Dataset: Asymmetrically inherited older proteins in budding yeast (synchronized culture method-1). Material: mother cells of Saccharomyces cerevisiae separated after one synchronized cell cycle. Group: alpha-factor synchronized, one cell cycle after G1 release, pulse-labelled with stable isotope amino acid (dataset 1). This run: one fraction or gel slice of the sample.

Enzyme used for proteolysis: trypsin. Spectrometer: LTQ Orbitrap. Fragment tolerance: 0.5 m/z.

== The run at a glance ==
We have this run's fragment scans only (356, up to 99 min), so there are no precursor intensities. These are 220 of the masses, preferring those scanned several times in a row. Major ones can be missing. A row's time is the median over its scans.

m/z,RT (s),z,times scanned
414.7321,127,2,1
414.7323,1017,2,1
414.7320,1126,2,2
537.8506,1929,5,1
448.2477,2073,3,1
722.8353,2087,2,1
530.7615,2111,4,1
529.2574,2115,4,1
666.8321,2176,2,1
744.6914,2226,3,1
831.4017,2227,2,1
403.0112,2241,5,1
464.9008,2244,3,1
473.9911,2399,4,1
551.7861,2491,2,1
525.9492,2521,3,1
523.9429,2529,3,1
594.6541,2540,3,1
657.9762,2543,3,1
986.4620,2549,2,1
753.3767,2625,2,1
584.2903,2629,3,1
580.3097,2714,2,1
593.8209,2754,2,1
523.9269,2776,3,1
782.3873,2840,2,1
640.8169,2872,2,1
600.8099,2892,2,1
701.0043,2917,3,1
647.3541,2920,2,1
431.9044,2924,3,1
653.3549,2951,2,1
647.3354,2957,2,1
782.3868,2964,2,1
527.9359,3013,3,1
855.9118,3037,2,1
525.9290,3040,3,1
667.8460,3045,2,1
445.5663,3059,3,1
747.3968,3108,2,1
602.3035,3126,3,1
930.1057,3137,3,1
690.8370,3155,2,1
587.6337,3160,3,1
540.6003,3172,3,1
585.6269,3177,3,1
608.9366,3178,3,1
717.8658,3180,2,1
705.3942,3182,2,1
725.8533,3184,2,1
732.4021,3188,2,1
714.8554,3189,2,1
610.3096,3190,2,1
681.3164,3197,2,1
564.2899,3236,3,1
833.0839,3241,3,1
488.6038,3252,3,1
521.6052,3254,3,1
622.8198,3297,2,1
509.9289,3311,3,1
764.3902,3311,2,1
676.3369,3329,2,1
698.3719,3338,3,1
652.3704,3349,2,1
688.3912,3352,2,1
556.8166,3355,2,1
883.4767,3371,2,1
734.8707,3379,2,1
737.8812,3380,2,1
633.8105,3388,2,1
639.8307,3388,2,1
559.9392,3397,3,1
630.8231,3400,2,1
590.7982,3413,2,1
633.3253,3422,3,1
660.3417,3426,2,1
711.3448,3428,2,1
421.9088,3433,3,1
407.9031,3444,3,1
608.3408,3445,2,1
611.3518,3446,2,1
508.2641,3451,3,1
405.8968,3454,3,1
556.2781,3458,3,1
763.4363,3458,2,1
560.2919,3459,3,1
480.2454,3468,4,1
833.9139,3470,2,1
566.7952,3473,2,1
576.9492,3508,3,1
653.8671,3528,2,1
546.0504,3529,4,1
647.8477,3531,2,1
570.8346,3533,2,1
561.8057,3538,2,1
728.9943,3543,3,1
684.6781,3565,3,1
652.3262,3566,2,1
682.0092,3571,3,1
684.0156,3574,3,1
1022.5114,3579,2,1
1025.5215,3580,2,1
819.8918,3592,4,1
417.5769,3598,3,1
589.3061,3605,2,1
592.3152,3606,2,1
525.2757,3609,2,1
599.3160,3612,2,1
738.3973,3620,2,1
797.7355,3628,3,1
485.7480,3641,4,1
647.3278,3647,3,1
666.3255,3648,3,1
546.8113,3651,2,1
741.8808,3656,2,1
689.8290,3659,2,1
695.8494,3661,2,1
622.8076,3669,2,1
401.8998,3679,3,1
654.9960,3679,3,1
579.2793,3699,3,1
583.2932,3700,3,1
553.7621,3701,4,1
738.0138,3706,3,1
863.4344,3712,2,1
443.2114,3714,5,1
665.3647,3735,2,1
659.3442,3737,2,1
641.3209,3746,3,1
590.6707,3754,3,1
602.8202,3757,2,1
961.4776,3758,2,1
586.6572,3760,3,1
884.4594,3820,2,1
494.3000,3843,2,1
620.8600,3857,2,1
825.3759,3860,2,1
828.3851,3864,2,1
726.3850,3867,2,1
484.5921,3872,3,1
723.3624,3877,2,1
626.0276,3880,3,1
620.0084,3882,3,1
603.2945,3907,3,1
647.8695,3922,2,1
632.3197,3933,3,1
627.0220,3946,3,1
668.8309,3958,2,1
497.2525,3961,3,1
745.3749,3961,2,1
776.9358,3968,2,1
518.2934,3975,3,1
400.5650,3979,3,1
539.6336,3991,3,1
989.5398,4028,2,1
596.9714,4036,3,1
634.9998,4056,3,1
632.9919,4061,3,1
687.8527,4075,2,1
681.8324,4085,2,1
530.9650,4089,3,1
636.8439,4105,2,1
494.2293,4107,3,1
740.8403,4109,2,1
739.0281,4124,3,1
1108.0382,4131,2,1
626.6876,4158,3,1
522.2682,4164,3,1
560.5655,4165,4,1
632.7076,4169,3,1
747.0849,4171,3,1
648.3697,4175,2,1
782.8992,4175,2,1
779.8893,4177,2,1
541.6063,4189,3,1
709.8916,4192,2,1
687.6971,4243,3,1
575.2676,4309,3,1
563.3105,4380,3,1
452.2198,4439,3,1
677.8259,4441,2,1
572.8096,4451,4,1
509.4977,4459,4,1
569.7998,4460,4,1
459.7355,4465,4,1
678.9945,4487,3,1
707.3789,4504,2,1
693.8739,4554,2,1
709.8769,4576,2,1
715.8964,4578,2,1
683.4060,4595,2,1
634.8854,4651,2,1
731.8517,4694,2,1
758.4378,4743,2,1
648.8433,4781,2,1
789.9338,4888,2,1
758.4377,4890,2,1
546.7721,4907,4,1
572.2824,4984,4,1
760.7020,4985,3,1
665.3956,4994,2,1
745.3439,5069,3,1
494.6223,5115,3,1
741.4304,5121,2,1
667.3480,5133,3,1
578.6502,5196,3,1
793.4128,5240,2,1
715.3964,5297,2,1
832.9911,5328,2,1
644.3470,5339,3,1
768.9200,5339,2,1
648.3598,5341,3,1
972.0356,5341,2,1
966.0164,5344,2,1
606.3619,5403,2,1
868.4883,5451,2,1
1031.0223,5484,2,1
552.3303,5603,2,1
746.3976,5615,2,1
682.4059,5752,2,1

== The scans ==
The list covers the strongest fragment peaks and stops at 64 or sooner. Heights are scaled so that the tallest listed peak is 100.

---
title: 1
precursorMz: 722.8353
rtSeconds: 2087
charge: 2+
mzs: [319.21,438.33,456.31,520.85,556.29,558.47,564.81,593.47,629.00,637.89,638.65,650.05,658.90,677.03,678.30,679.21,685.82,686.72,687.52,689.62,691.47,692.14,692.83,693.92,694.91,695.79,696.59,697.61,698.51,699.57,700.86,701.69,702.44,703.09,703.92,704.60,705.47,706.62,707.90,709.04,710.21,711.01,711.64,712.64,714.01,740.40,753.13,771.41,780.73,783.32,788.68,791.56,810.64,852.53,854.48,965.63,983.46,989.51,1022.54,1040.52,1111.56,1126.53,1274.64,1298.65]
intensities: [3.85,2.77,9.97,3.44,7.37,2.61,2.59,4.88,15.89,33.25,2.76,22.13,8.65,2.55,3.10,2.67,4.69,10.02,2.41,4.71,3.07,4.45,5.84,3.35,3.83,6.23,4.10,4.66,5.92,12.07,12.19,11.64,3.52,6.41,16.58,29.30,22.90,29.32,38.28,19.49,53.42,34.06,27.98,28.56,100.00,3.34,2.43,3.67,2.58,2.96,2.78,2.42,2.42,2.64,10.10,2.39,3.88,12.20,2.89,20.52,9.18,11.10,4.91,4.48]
Peptide candidates:
  AVYAGENFHHGDK, 99%
Source protein: Enolase 2 (ENO2, P00925)
Matched peaks: 319.21 y3, 456.31 y4, 593.47 y5, 740.40 y6, 854.48 y7, 983.46 y8, 1040.52 y9, 520.85 y9++, 1111.56 y10, 556.29 y10++, 1274.64 y11, 637.89 y11++, 852.53 b8, 989.51 b9, 1126.53 b10, 1298.65 b12, 650.05 b12++, 438.33 y4-H2O, 1022.54 y9-H2O, 629.00 y11-H2O++, 714.01 prec-H2O++

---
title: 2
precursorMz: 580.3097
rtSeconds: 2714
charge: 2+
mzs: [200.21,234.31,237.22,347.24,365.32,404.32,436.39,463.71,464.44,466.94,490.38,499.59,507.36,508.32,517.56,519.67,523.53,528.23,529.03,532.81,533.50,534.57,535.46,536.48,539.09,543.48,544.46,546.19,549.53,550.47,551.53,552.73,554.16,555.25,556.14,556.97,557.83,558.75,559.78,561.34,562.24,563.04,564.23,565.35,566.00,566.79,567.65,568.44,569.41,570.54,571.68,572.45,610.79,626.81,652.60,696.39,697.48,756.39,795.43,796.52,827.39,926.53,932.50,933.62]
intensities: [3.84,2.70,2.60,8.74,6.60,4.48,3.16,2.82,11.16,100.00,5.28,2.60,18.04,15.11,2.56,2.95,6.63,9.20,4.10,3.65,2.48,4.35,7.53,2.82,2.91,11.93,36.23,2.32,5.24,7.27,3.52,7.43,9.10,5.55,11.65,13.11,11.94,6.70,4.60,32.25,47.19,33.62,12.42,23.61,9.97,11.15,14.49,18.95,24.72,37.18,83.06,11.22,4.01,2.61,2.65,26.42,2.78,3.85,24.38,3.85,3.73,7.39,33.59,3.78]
Peptide candidates:
  NIHVYEAVSK, 99%
Source protein: Acetyl-CoA carboxylase (ACC1, Q00955)
Matched peaks: 234.31 y2, 404.32 y4, 696.39 y6, 795.43 y7, 932.50 y8, 466.94 y8++, 365.32 b3, 464.44 b4, 756.39 b6, 827.39 b7, 926.53 b8, 507.36 b9++, 347.24 b3-H2O, 200.21 a2, 436.39 a4, 571.68 prec-H2O++, 697.48 y6 isotope, 796.52 y7 isotope, 933.62 y8 isotope

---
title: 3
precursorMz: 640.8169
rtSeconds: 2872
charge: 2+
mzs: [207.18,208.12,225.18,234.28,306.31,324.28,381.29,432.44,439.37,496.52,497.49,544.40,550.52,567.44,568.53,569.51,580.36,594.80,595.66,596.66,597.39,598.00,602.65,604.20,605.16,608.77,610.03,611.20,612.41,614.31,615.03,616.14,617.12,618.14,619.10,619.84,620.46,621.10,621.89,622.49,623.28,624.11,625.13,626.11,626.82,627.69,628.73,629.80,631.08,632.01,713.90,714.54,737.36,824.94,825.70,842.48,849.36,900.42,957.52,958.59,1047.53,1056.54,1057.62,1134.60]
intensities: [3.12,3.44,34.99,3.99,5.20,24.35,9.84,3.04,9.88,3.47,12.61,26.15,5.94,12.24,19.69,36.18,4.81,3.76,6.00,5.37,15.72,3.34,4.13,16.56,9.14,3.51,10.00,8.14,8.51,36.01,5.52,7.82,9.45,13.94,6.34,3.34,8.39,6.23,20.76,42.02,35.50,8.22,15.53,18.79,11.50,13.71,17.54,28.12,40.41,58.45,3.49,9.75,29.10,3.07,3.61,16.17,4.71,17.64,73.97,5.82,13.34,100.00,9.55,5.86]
Peptide candidates:
  SHVDQAVYFSK, 99%
Source protein: Nucleoporin NUP133 (NUP133, P36161)
Matched peaks: 234.28 y2, 381.29 y3, 544.40 y4, 714.54 y6, 842.48 y7, 957.52 y8, 1056.54 y9, 597.39 y10++, 225.18 b2, 324.28 b3, 439.37 b4, 567.44 b5, 737.36 b7, 900.42 b8, 1047.53 b9, 1134.60 b10, 207.18 b2-H2O, 208.12 b2-NH3, 306.31 b3-H2O, 632.01 prec-H2O++, 958.59 y8 isotope, 1057.62 y9 isotope

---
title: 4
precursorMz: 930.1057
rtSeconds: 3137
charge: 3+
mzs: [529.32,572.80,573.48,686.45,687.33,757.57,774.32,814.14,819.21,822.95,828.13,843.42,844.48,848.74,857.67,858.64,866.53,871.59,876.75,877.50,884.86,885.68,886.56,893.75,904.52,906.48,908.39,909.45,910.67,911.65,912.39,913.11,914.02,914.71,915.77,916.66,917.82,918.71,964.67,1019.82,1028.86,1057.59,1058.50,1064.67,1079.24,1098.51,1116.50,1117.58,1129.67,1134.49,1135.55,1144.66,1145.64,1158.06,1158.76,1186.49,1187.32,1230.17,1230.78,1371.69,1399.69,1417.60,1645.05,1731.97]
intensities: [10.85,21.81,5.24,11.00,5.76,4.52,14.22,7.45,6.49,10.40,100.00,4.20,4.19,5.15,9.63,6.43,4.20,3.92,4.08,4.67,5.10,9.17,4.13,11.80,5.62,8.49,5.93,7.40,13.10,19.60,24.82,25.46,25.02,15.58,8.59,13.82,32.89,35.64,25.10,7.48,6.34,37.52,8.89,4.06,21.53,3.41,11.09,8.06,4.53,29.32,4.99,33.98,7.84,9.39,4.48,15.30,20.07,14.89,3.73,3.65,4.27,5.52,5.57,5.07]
Peptide candidates:
  TGGNSGGTTQTGDPSVNISPSVSTTSHNK, 99%
Source protein: 1-phosphatidylinositol 3-phosphate 5-kinase FAB1 (FAB1, P34756)
Matched peaks: 774.32 y7, 1057.59 y10, 529.32 y10++, 1144.66 y11, 572.80 y11++, 1371.69 y13, 828.13 y16++, 885.68 y17++, 964.67 y19++, 1028.86 y20++, 1079.24 y21++, 1129.67 y22++, 1158.06 y23++, 1186.49 y24++, 1230.17 y25++, 1134.49 b13, 1417.60 b16, 822.95 b18++, 1731.97 b19, 866.53 b19++, 843.42 b10-H2O, 1116.50 b13-H2O, 1399.69 b16-H2O, 814.14 b18-H2O++, 857.67 b19-H2O++, 686.45 y13++ or y20+++, 1058.50 y10 isotope, 1117.58 b13-H2O isotope, 1135.55 b13 isotope, 1145.64 y11 isotope

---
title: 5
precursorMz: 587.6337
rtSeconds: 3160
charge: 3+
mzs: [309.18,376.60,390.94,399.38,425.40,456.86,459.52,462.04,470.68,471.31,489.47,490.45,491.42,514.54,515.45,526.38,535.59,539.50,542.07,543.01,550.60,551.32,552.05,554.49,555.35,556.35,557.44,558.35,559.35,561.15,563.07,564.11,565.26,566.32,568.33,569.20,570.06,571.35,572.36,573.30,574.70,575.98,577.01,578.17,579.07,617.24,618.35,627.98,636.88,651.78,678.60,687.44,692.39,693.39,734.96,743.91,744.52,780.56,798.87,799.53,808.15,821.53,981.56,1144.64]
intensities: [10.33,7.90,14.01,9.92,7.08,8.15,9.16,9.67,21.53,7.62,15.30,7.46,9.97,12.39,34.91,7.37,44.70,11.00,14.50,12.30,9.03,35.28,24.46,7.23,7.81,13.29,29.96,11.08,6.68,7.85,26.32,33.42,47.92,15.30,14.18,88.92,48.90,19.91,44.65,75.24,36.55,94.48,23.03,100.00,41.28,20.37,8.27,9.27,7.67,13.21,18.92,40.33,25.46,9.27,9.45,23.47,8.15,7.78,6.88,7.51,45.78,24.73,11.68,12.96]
Peptide candidates:
  HTHIQYC[+57.0215]ELNAIQK[+6.0201], 99%
Source protein: ATP-dependent helicase FUN30 (FUN30, P31380)
Matched peaks: 692.39 y6, 821.53 y7, 981.56 y8, 491.42 y8++, 1144.64 y9, 636.88 y10++, 542.07 y13+++, 617.24 b5, 309.18 b5++, 780.56 b6, 390.94 b6++, 470.68 b7++, 535.59 b8++, 561.15 y5-H2O, 526.38 b8-H2O++, 618.35 b5 isotope

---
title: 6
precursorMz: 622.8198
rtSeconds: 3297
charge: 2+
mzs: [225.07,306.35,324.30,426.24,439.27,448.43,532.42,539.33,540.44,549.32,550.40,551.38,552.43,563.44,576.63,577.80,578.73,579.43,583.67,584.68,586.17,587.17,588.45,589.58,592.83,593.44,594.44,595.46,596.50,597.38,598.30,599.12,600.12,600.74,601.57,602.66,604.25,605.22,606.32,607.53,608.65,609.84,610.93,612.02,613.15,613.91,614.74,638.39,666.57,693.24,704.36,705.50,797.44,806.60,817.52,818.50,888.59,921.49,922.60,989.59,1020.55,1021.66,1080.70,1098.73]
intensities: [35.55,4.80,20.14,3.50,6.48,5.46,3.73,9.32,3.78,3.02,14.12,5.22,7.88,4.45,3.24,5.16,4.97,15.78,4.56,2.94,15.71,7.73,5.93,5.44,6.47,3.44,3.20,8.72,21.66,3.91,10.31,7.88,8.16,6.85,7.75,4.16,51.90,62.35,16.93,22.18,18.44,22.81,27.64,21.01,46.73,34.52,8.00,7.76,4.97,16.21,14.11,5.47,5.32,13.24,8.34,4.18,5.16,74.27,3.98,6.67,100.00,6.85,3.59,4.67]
Peptide candidates:
  SHVDINMSTIK, 99%
Source protein: rRNA biogenesis protein RRP5 (RRP5, Q05022)
Matched peaks: 448.43 y4, 579.43 y5, 693.24 y6, 806.60 y7, 921.49 y8, 1020.55 y9, 225.07 b2, 324.30 b3, 439.27 b4, 552.43 b5, 797.44 b7, 1098.73 b10, 306.35 b3-H2O, 638.39 a6, 922.60 y8 isotope, 1021.66 y9 isotope

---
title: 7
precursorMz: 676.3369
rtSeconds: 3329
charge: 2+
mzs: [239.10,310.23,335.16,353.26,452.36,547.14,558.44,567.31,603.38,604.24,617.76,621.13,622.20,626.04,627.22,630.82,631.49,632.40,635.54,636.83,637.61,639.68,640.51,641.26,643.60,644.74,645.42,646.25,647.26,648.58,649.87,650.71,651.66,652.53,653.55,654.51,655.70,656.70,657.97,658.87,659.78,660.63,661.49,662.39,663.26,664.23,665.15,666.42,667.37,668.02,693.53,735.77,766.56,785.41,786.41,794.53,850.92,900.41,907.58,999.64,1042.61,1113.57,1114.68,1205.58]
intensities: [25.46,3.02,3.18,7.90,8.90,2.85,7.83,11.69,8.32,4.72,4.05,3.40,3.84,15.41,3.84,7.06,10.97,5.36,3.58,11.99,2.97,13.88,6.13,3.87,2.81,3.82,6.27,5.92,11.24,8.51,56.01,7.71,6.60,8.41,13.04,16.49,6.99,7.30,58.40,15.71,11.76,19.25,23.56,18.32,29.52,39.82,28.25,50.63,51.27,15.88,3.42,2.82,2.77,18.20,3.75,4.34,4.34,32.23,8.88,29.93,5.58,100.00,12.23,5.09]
Peptide candidates:
  THNVDVQTFYK, 99%
Source protein: Nuclear polyadenylated RNA-binding protein 3 (NAB3, P38996)
Matched peaks: 310.23 y2, 558.44 y4, 785.41 y6, 900.41 y7, 999.64 y8, 1113.57 y9, 626.04 y10++, 239.10 b2, 353.26 b3, 452.36 b4, 567.31 b5, 666.42 b6, 794.53 b7, 1042.61 b9, 1205.58 b10, 603.38 b10++, 335.16 b3-H2O, 667.37 prec-H2O++, 786.41 y6 isotope, 1114.68 y9 isotope

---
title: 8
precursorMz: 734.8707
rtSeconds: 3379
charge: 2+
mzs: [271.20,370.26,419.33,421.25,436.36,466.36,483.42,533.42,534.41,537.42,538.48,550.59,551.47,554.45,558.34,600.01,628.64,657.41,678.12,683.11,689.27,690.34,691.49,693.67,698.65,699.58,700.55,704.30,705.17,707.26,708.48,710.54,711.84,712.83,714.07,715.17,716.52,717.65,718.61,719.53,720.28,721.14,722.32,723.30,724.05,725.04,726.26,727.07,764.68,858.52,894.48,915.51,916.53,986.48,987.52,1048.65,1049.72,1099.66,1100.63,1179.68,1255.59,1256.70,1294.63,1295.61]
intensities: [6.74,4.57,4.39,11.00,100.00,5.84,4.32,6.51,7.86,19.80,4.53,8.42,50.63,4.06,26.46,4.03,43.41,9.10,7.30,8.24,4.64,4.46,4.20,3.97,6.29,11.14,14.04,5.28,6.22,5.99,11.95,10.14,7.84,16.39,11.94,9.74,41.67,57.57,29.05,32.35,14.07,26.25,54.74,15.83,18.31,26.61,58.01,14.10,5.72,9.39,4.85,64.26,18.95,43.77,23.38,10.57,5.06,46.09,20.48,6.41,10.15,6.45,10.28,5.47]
Peptide candidates:
  NVGVLAGNSVHMDR, 99%
Source protein: Oligoribonuclease, mitochondrial (REX2, P54964)
Matched peaks: 421.25 y3, 558.34 y4, 657.41 y5, 858.52 y7, 915.51 y8, 986.48 y9, 1099.66 y10, 550.59 y10++, 600.01 y11++, 1255.59 y12, 628.64 y12++, 678.12 y13++, 271.20 b3, 370.26 b4, 483.42 b5, 554.45 b6, 1048.65 b11, 1179.68 b12, 1294.63 b13, 466.36 b5-NH3, 537.42 b6-NH3, 708.48 b8-NH3, 894.48 b10-NH3, 726.26 prec-H2O++, 538.48 b6-NH3 isotope, 916.53 y8 isotope, 987.52 y9 isotope, 1049.72 b11 isotope, 1100.63 y10 isotope, 1256.70 y12 isotope, 1295.61 b13 isotope

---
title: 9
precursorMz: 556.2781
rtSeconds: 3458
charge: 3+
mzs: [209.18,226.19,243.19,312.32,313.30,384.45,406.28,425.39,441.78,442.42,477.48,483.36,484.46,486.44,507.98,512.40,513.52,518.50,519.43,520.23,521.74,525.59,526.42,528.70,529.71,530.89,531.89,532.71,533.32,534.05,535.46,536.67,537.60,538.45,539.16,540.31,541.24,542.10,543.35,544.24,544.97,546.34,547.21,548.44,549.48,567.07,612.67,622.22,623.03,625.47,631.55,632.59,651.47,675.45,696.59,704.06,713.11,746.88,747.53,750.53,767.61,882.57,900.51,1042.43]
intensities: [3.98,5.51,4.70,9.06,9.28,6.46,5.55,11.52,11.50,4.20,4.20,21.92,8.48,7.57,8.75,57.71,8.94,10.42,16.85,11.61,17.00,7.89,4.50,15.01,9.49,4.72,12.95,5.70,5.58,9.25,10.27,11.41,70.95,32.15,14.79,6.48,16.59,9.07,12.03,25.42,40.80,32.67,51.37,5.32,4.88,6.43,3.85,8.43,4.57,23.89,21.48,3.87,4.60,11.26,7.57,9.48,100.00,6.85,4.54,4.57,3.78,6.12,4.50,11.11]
Peptide candidates:
  NKYESYDAALSLHR, 99%
Source protein: Fatty acid synthase subunit alpha (FAS2, P19097)
Matched peaks: 312.32 y2, 425.39 y3, 512.40 y4, 625.47 y5, 313.30 y5++, 696.59 y6, 767.61 y7, 384.45 y7++, 882.57 y8, 567.07 y10++, 631.55 y11++, 713.11 y12++, 243.19 b2, 406.28 b3, 535.46 b4, 900.51 b7, 486.44 b8++, 1042.43 b9, 521.74 b9++, 746.88 b13++, 750.53 y7-NH3, 704.06 y12-H2O++, 226.19 b2-NH3, 441.78 y8++ or b7-H2O++, 518.50 y13+++ or b4-NH3, 622.22 b5 or b11++, 513.52 y4 isotope

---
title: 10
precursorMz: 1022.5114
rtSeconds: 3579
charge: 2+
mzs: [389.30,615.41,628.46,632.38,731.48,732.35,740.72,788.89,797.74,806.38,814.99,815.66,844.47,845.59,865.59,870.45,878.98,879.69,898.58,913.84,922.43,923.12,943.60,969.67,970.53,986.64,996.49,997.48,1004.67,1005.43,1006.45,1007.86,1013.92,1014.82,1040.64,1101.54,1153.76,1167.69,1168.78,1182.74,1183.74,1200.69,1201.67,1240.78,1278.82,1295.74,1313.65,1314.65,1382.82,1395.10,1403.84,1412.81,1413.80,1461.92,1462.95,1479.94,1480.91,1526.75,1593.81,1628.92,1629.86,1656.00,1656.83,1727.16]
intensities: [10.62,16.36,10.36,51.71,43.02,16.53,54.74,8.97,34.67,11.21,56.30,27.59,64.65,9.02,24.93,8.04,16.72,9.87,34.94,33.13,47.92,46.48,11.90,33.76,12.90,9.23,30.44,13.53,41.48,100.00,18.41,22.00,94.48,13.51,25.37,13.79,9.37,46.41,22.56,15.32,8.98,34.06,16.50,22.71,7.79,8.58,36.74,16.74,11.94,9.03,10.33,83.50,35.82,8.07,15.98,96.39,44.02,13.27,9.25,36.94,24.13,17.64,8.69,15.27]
Peptide candidates:
  SISYNPSQHSVLVNEANGK, 99%
Source protein: Coatomer subunit alpha (COP1, P53622)
Matched peaks: 389.30 y4, 632.38 y6, 731.48 y7, 844.47 y8, 943.60 y9, 1167.69 y11, 1382.82 y13, 1479.94 y14, 740.72 y14++, 1593.81 y15, 797.74 y15++, 878.98 y16++, 922.43 y17++, 1101.54 b10, 1200.69 b11, 1313.65 b12, 1412.81 b13, 1526.75 b14, 1656.00 b15, 615.41 y6-NH3, 1278.82 y12-NH3, 1461.92 y14-H2O, 996.49 b9-H2O, 1295.74 y12 or b12-H2O, 1013.92 prec-H2O++, 845.59 y8 isotope, 1168.78 y11 isotope, 1201.67 b11 isotope, 1314.65 b12 isotope, 1413.80 b13 isotope, 1480.91 y14 isotope, 1656.83 b15 isotope

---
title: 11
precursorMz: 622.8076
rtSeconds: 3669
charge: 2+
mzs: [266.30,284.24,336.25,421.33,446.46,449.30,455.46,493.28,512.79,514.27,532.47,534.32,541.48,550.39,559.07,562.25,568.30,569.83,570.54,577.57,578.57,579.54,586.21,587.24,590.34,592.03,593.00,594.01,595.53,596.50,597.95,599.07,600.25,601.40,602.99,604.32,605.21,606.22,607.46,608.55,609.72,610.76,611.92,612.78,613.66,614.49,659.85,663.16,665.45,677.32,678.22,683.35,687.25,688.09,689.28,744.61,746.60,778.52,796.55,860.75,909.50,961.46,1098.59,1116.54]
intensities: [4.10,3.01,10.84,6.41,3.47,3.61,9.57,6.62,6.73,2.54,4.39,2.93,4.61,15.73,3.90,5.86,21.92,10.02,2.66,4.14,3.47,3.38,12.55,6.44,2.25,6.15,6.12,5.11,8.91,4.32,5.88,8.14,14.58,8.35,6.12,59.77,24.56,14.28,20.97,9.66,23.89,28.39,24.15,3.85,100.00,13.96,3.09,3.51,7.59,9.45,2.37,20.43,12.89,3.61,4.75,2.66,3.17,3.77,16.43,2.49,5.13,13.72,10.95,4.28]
Peptide candidates:
  YGDLLDFHHK, 99%
Source protein: Presequence protease, mitochondrial (CYM1, P32898)
Matched peaks: 284.24 y2, 568.30 y4, 683.35 y5, 796.55 y6, 909.50 y7, 455.46 y7++, 512.79 y8++, 336.25 b3, 449.30 b4, 562.25 b5, 677.32 b6, 961.46 b8, 1098.59 b9, 778.52 y6-H2O, 534.32 a5, 613.66 prec-H2O++, 678.22 b6 isotope

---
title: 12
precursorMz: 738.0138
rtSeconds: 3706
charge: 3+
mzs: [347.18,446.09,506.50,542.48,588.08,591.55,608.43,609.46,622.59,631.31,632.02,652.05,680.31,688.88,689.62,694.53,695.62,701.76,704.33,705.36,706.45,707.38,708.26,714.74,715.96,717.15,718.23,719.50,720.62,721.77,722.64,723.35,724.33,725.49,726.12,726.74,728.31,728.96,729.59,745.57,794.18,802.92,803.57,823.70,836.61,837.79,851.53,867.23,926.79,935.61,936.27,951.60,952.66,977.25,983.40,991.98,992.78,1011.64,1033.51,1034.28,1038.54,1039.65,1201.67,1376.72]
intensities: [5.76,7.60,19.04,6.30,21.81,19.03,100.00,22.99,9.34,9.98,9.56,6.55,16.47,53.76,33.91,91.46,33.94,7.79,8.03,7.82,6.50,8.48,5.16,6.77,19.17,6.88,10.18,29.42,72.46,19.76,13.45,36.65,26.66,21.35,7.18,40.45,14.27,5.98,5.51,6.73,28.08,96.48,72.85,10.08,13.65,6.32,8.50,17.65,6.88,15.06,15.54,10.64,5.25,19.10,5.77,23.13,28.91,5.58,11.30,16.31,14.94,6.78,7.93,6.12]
Peptide candidates:
  TQIHSHFC[+57.0215]YSDLDPNHIK, 99%
Source protein: 5-methyltetrahydropteroyltriglutamate--homocysteine methyltransferase (MET6, P05694)
Matched peaks: 608.43 y5, 723.35 y6, 836.61 y7, 951.60 y8, 1038.54 y9, 347.18 y9+++, 1201.67 y10, 823.70 y13++, 867.23 y14++, 935.61 y15++, 991.98 y16++, 704.33 b6, 1011.64 b8, 506.50 b8++, 588.08 b9++, 631.31 b10++, 1376.72 b11, 688.88 b11++, 745.57 b12++, 802.92 b13++, 977.25 b16++, 1033.51 b17++, 689.62 b17+++, 851.53 b14++ or b7, 609.46 y5 isotope, 837.79 y7 isotope, 952.66 y8 isotope, 1039.65 y9 isotope

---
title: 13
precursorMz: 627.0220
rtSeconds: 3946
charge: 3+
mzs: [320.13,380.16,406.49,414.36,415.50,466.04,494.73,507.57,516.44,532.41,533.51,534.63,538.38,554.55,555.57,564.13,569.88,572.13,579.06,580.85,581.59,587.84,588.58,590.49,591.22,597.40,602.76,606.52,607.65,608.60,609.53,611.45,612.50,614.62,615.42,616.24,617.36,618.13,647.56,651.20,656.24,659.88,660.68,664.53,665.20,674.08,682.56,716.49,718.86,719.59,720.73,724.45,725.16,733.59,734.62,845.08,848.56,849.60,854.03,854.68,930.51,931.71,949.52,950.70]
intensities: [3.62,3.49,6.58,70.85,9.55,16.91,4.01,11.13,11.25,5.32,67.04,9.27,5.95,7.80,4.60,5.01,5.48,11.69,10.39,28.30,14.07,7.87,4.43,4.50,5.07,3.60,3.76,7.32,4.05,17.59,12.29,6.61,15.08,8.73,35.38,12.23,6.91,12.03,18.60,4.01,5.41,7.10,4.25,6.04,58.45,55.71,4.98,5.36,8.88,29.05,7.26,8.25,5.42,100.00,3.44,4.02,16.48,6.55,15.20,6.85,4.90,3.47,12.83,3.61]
Peptide candidates:
  TAFK[+6.0201]PHELTESVLPAAR[+6.0201], 99%
Source protein: Cytochrome b-c1 complex subunit 2, mitochondrial (QCR2, P07257)
Matched peaks: 533.51 y5, 719.59 y7, 848.56 y8, 949.52 y9, 665.20 y12++, 854.03 y15++, 320.13 b3, 930.51 b8, 466.04 b8++, 580.85 b10++, 674.08 b12++, 507.57 b9-H2O++, 572.13 b10-H2O++, 516.44 b9++ or y5-NH3, 615.42 b11-H2O++ or y6-NH3, 534.63 y5 isotope, 720.73 y7 isotope, 849.60 y8 isotope, 950.70 y9 isotope

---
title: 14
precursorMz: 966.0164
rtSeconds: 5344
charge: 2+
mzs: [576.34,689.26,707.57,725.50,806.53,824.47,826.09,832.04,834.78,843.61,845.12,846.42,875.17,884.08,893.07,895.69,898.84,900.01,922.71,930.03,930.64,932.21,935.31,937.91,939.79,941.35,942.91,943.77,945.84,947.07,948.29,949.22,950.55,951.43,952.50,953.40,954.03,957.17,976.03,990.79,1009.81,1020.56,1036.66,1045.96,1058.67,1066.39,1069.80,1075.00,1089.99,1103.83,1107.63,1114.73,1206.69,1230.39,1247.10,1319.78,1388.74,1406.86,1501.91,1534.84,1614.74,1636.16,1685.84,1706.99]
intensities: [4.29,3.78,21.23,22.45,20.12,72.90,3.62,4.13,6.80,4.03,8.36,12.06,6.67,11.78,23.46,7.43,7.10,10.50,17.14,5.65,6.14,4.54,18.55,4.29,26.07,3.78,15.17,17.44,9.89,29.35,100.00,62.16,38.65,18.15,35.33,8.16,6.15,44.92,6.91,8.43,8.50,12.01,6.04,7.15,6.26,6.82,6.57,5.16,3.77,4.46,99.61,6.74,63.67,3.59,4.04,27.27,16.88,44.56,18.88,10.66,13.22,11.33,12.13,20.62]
Peptide candidates:
  SHATQSLVFNTSDILAVK, 99%
Source protein: ATP-dependent 6-phosphofructokinase subunit beta (PFK2, P16862)
Matched peaks: 846.42 y8, 1107.63 y10, 1206.69 y11, 1319.78 y12, 1406.86 y13, 1534.84 y14, 1706.99 y16, 922.71 y17++, 725.50 b7, 824.47 b8, 1388.74 b13, 1501.91 b14, 1614.74 b15, 1685.84 b16, 843.61 b16++, 893.07 b17++, 845.12 y16-H2O++, 806.53 b8-H2O, 957.17 prec-H2O++

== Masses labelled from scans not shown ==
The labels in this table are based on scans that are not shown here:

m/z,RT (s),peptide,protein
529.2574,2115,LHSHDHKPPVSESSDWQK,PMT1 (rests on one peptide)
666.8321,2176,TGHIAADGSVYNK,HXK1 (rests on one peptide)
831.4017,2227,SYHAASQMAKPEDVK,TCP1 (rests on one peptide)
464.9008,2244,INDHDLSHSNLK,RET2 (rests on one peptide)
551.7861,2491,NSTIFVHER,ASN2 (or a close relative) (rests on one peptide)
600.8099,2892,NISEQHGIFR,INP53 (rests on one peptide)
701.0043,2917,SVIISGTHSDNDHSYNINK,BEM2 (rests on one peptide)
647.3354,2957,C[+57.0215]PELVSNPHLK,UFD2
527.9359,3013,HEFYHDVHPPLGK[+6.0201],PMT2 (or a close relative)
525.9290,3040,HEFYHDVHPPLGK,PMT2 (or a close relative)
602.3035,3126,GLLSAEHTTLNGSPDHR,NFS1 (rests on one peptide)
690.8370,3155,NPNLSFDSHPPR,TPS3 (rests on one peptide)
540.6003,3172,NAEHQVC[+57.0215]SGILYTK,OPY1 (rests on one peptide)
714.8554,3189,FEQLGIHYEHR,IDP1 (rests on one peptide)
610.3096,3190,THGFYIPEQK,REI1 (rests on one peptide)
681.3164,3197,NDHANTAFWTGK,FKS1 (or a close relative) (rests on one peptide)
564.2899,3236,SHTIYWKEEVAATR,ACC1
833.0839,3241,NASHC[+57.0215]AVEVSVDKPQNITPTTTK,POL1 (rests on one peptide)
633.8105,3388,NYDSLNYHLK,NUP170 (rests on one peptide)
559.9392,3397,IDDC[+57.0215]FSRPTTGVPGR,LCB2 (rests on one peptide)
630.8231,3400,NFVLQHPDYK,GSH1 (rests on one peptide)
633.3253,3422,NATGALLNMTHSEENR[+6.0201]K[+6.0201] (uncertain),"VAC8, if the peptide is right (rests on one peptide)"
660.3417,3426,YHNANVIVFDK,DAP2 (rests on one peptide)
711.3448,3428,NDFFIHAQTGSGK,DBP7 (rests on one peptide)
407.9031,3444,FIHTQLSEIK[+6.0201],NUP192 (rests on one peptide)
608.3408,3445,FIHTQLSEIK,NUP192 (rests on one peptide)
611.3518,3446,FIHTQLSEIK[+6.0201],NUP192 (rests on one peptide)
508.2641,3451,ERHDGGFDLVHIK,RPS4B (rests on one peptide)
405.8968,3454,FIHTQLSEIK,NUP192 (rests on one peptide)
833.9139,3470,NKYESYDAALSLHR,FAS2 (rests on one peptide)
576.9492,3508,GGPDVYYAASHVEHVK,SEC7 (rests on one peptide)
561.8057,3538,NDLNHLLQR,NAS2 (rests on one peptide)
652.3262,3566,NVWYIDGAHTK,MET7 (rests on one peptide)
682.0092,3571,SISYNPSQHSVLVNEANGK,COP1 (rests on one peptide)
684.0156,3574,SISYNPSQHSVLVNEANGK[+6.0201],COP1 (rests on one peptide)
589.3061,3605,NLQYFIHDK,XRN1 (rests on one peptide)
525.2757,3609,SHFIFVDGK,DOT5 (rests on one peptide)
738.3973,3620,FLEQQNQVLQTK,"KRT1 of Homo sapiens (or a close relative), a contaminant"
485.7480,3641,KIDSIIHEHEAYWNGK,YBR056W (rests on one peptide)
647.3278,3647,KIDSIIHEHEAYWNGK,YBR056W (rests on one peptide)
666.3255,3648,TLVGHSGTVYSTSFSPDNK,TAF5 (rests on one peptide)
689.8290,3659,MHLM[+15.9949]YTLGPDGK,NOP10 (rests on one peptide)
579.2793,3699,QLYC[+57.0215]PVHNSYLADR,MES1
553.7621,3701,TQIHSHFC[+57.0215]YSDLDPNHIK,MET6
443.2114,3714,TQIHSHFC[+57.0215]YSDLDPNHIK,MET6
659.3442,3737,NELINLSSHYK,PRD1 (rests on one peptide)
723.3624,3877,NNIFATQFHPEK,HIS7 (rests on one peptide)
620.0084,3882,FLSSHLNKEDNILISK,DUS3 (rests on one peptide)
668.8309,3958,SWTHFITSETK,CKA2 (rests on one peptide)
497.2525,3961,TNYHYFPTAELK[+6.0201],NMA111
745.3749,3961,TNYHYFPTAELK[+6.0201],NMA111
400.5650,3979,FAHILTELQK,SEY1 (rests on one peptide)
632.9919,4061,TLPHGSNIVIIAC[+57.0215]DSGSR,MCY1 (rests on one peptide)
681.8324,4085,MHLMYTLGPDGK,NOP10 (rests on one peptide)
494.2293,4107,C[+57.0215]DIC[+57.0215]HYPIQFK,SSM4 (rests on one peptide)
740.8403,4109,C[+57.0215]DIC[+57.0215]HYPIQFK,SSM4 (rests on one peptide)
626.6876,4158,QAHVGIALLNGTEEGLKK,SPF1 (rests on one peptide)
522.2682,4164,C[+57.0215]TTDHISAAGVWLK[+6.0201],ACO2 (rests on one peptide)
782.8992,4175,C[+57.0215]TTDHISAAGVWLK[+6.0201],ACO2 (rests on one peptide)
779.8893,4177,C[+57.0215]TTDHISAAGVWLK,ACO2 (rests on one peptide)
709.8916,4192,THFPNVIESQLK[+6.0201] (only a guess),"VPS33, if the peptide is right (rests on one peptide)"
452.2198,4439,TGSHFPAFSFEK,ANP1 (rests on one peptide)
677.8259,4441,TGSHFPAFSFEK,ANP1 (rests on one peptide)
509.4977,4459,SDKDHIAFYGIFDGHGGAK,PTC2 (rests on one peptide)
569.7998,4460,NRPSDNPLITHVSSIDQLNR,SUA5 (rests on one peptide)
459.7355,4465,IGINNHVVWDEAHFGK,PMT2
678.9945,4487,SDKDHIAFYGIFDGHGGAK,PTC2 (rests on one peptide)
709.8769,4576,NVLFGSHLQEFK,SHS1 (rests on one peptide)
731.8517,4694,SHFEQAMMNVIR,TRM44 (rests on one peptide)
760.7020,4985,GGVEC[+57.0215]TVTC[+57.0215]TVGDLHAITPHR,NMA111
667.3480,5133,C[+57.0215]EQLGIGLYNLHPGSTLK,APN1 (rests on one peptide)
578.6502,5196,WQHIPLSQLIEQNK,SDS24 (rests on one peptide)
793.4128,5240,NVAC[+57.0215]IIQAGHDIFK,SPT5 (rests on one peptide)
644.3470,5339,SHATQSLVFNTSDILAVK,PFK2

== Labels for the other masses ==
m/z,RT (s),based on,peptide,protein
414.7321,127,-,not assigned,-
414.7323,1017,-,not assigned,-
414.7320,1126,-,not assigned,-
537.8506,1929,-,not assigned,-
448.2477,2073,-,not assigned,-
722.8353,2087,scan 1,AVYAGENFHHGDK,ENO2
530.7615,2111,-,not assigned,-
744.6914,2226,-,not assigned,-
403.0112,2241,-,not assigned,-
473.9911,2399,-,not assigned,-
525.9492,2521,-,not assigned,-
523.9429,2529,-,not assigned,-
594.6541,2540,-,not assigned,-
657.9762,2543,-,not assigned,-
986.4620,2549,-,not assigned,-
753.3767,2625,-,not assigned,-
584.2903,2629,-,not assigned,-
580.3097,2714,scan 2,NIHVYEAVSK,ACC1
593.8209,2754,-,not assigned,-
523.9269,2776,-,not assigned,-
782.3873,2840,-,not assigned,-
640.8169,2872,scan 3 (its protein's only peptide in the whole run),SHVDQAVYFSK,NUP133 (rests on one peptide)
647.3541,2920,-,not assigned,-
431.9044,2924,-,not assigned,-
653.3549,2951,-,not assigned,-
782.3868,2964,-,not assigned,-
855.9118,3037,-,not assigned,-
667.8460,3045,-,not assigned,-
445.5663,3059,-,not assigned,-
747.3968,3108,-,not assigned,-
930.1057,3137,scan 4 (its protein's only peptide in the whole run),TGGNSGGTTQTGDPSVNISPSVSTTSHNK,FAB1 (rests on one peptide)
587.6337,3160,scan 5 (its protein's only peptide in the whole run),HTHIQYC[+57.0215]ELNAIQK[+6.0201],FUN30 (rests on one peptide)
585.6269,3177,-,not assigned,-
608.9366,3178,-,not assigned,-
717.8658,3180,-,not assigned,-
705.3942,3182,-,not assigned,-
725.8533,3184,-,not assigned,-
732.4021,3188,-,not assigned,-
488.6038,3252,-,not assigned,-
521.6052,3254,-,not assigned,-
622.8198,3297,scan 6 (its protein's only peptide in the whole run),SHVDINMSTIK,RRP5 (rests on one peptide)
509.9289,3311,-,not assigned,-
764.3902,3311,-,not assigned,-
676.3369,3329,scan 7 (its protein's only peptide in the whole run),THNVDVQTFYK,NAB3 (rests on one peptide)
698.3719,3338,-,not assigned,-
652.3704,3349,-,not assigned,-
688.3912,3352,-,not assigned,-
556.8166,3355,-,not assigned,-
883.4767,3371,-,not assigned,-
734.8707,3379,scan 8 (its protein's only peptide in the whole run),NVGVLAGNSVHMDR,REX2 (rests on one peptide)
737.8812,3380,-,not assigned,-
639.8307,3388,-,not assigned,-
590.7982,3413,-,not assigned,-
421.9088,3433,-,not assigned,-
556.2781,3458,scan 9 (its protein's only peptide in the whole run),NKYESYDAALSLHR,FAS2 (rests on one peptide)
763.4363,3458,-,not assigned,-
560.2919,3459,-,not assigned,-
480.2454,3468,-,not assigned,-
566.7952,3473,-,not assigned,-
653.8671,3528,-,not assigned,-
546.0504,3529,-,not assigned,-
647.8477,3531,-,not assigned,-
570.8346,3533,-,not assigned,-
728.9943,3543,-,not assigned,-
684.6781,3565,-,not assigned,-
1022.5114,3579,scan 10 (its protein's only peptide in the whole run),SISYNPSQHSVLVNEANGK,COP1 (rests on one peptide)
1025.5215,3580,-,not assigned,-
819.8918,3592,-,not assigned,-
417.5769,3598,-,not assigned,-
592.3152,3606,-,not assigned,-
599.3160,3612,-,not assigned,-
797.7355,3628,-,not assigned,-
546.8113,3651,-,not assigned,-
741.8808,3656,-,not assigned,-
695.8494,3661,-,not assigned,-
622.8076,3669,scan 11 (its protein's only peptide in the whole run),YGDLLDFHHK,CYM1 (rests on one peptide)
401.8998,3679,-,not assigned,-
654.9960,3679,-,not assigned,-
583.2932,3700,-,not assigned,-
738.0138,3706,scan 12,TQIHSHFC[+57.0215]YSDLDPNHIK,MET6
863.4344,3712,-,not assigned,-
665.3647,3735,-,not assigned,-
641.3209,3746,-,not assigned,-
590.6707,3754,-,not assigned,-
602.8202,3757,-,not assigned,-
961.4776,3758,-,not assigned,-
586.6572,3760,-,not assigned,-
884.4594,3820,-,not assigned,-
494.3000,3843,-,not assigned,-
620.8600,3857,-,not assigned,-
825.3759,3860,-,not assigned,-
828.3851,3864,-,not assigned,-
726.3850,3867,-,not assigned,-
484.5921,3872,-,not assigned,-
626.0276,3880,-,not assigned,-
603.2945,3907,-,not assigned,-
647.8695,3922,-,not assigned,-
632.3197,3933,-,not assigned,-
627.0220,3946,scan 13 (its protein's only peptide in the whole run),TAFK[+6.0201]PHELTESVLPAAR[+6.0201],QCR2 (rests on one peptide)
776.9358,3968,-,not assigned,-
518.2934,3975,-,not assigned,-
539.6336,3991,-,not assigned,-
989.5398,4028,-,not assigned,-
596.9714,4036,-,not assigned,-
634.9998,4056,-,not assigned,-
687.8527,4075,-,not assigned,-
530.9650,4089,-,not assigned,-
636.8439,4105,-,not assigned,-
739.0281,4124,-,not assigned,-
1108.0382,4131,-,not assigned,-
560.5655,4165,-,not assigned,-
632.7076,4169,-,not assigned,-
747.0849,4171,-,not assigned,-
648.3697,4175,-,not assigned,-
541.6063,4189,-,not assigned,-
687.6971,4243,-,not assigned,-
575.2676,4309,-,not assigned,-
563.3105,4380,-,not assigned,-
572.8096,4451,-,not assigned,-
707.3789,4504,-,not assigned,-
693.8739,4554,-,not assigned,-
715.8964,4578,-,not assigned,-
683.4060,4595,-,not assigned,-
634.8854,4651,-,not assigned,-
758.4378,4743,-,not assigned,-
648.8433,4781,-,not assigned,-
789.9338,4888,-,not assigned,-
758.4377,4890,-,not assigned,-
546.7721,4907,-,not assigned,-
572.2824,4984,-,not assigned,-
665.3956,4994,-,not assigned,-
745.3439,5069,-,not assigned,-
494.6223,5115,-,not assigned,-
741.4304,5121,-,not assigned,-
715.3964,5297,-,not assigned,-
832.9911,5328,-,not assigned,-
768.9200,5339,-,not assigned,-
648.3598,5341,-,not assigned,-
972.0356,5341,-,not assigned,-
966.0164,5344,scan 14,SHATQSLVFNTSDILAVK,PFK2
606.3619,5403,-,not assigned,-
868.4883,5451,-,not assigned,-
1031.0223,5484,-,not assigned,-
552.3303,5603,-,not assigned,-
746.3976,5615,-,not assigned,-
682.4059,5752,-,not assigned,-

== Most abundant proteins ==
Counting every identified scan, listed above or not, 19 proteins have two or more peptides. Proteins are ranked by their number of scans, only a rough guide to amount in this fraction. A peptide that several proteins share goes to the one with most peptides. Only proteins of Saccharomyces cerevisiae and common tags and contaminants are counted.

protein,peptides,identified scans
"Enolase 2 (ENO2, P00925)",3,6
"UTP--glucose-1-phosphate uridylyltransferase (UGP1, P32861)",2,5
"ATP-dependent 6-phosphofructokinase subunit beta (PFK2, P16862)",3,4
"Elongation factor 2 (EFT1, P32324)",3,4
"5-methyltetrahydropteroyltriglutamate--homocysteine methyltransferase (MET6, P05694)",2,4
"Acetyl-CoA carboxylase (ACC1, Q00955)",3,3
"Pro-apoptotic serine protease NMA111 (NMA111, P53920)",2,3
"Dolichyl-phosphate-mannose--protein mannosyltransferase 2 (PMT2, P31382)",2,3
"Fructose-bisphosphate aldolase (FBA1, P14540)",2,3
"Acetolactate synthase small subunit, mitochondrial (ILV6, P25605)",2,3
"Ribosome-associated molecular chaperone SSB1 (SSB1, P11484) (or a close relative)",2,3
"Elongation factor 1-alpha (TEF1, P02994)",2,2
"E4 ubiquitin-protein ligase UFD2 (UFD2, P54860)",2,2
"Pyruvate kinase 1 (CDC19, P00549)",2,2
"GMP synthase [glutamine-hydrolyzing] (GUA1, P38625)",2,2
"SAGA complex subunit SPT7 (SPT7, P35177)",2,2
"Methionine--tRNA ligase, cytoplasmic (MES1, P00958)",2,2
"Protein SCP160 (SCP160, P06105)",2,2
"Keratin, type II cytoskeletal 1 (KRT1, P04264, Homo sapiens), a common contaminant",2,2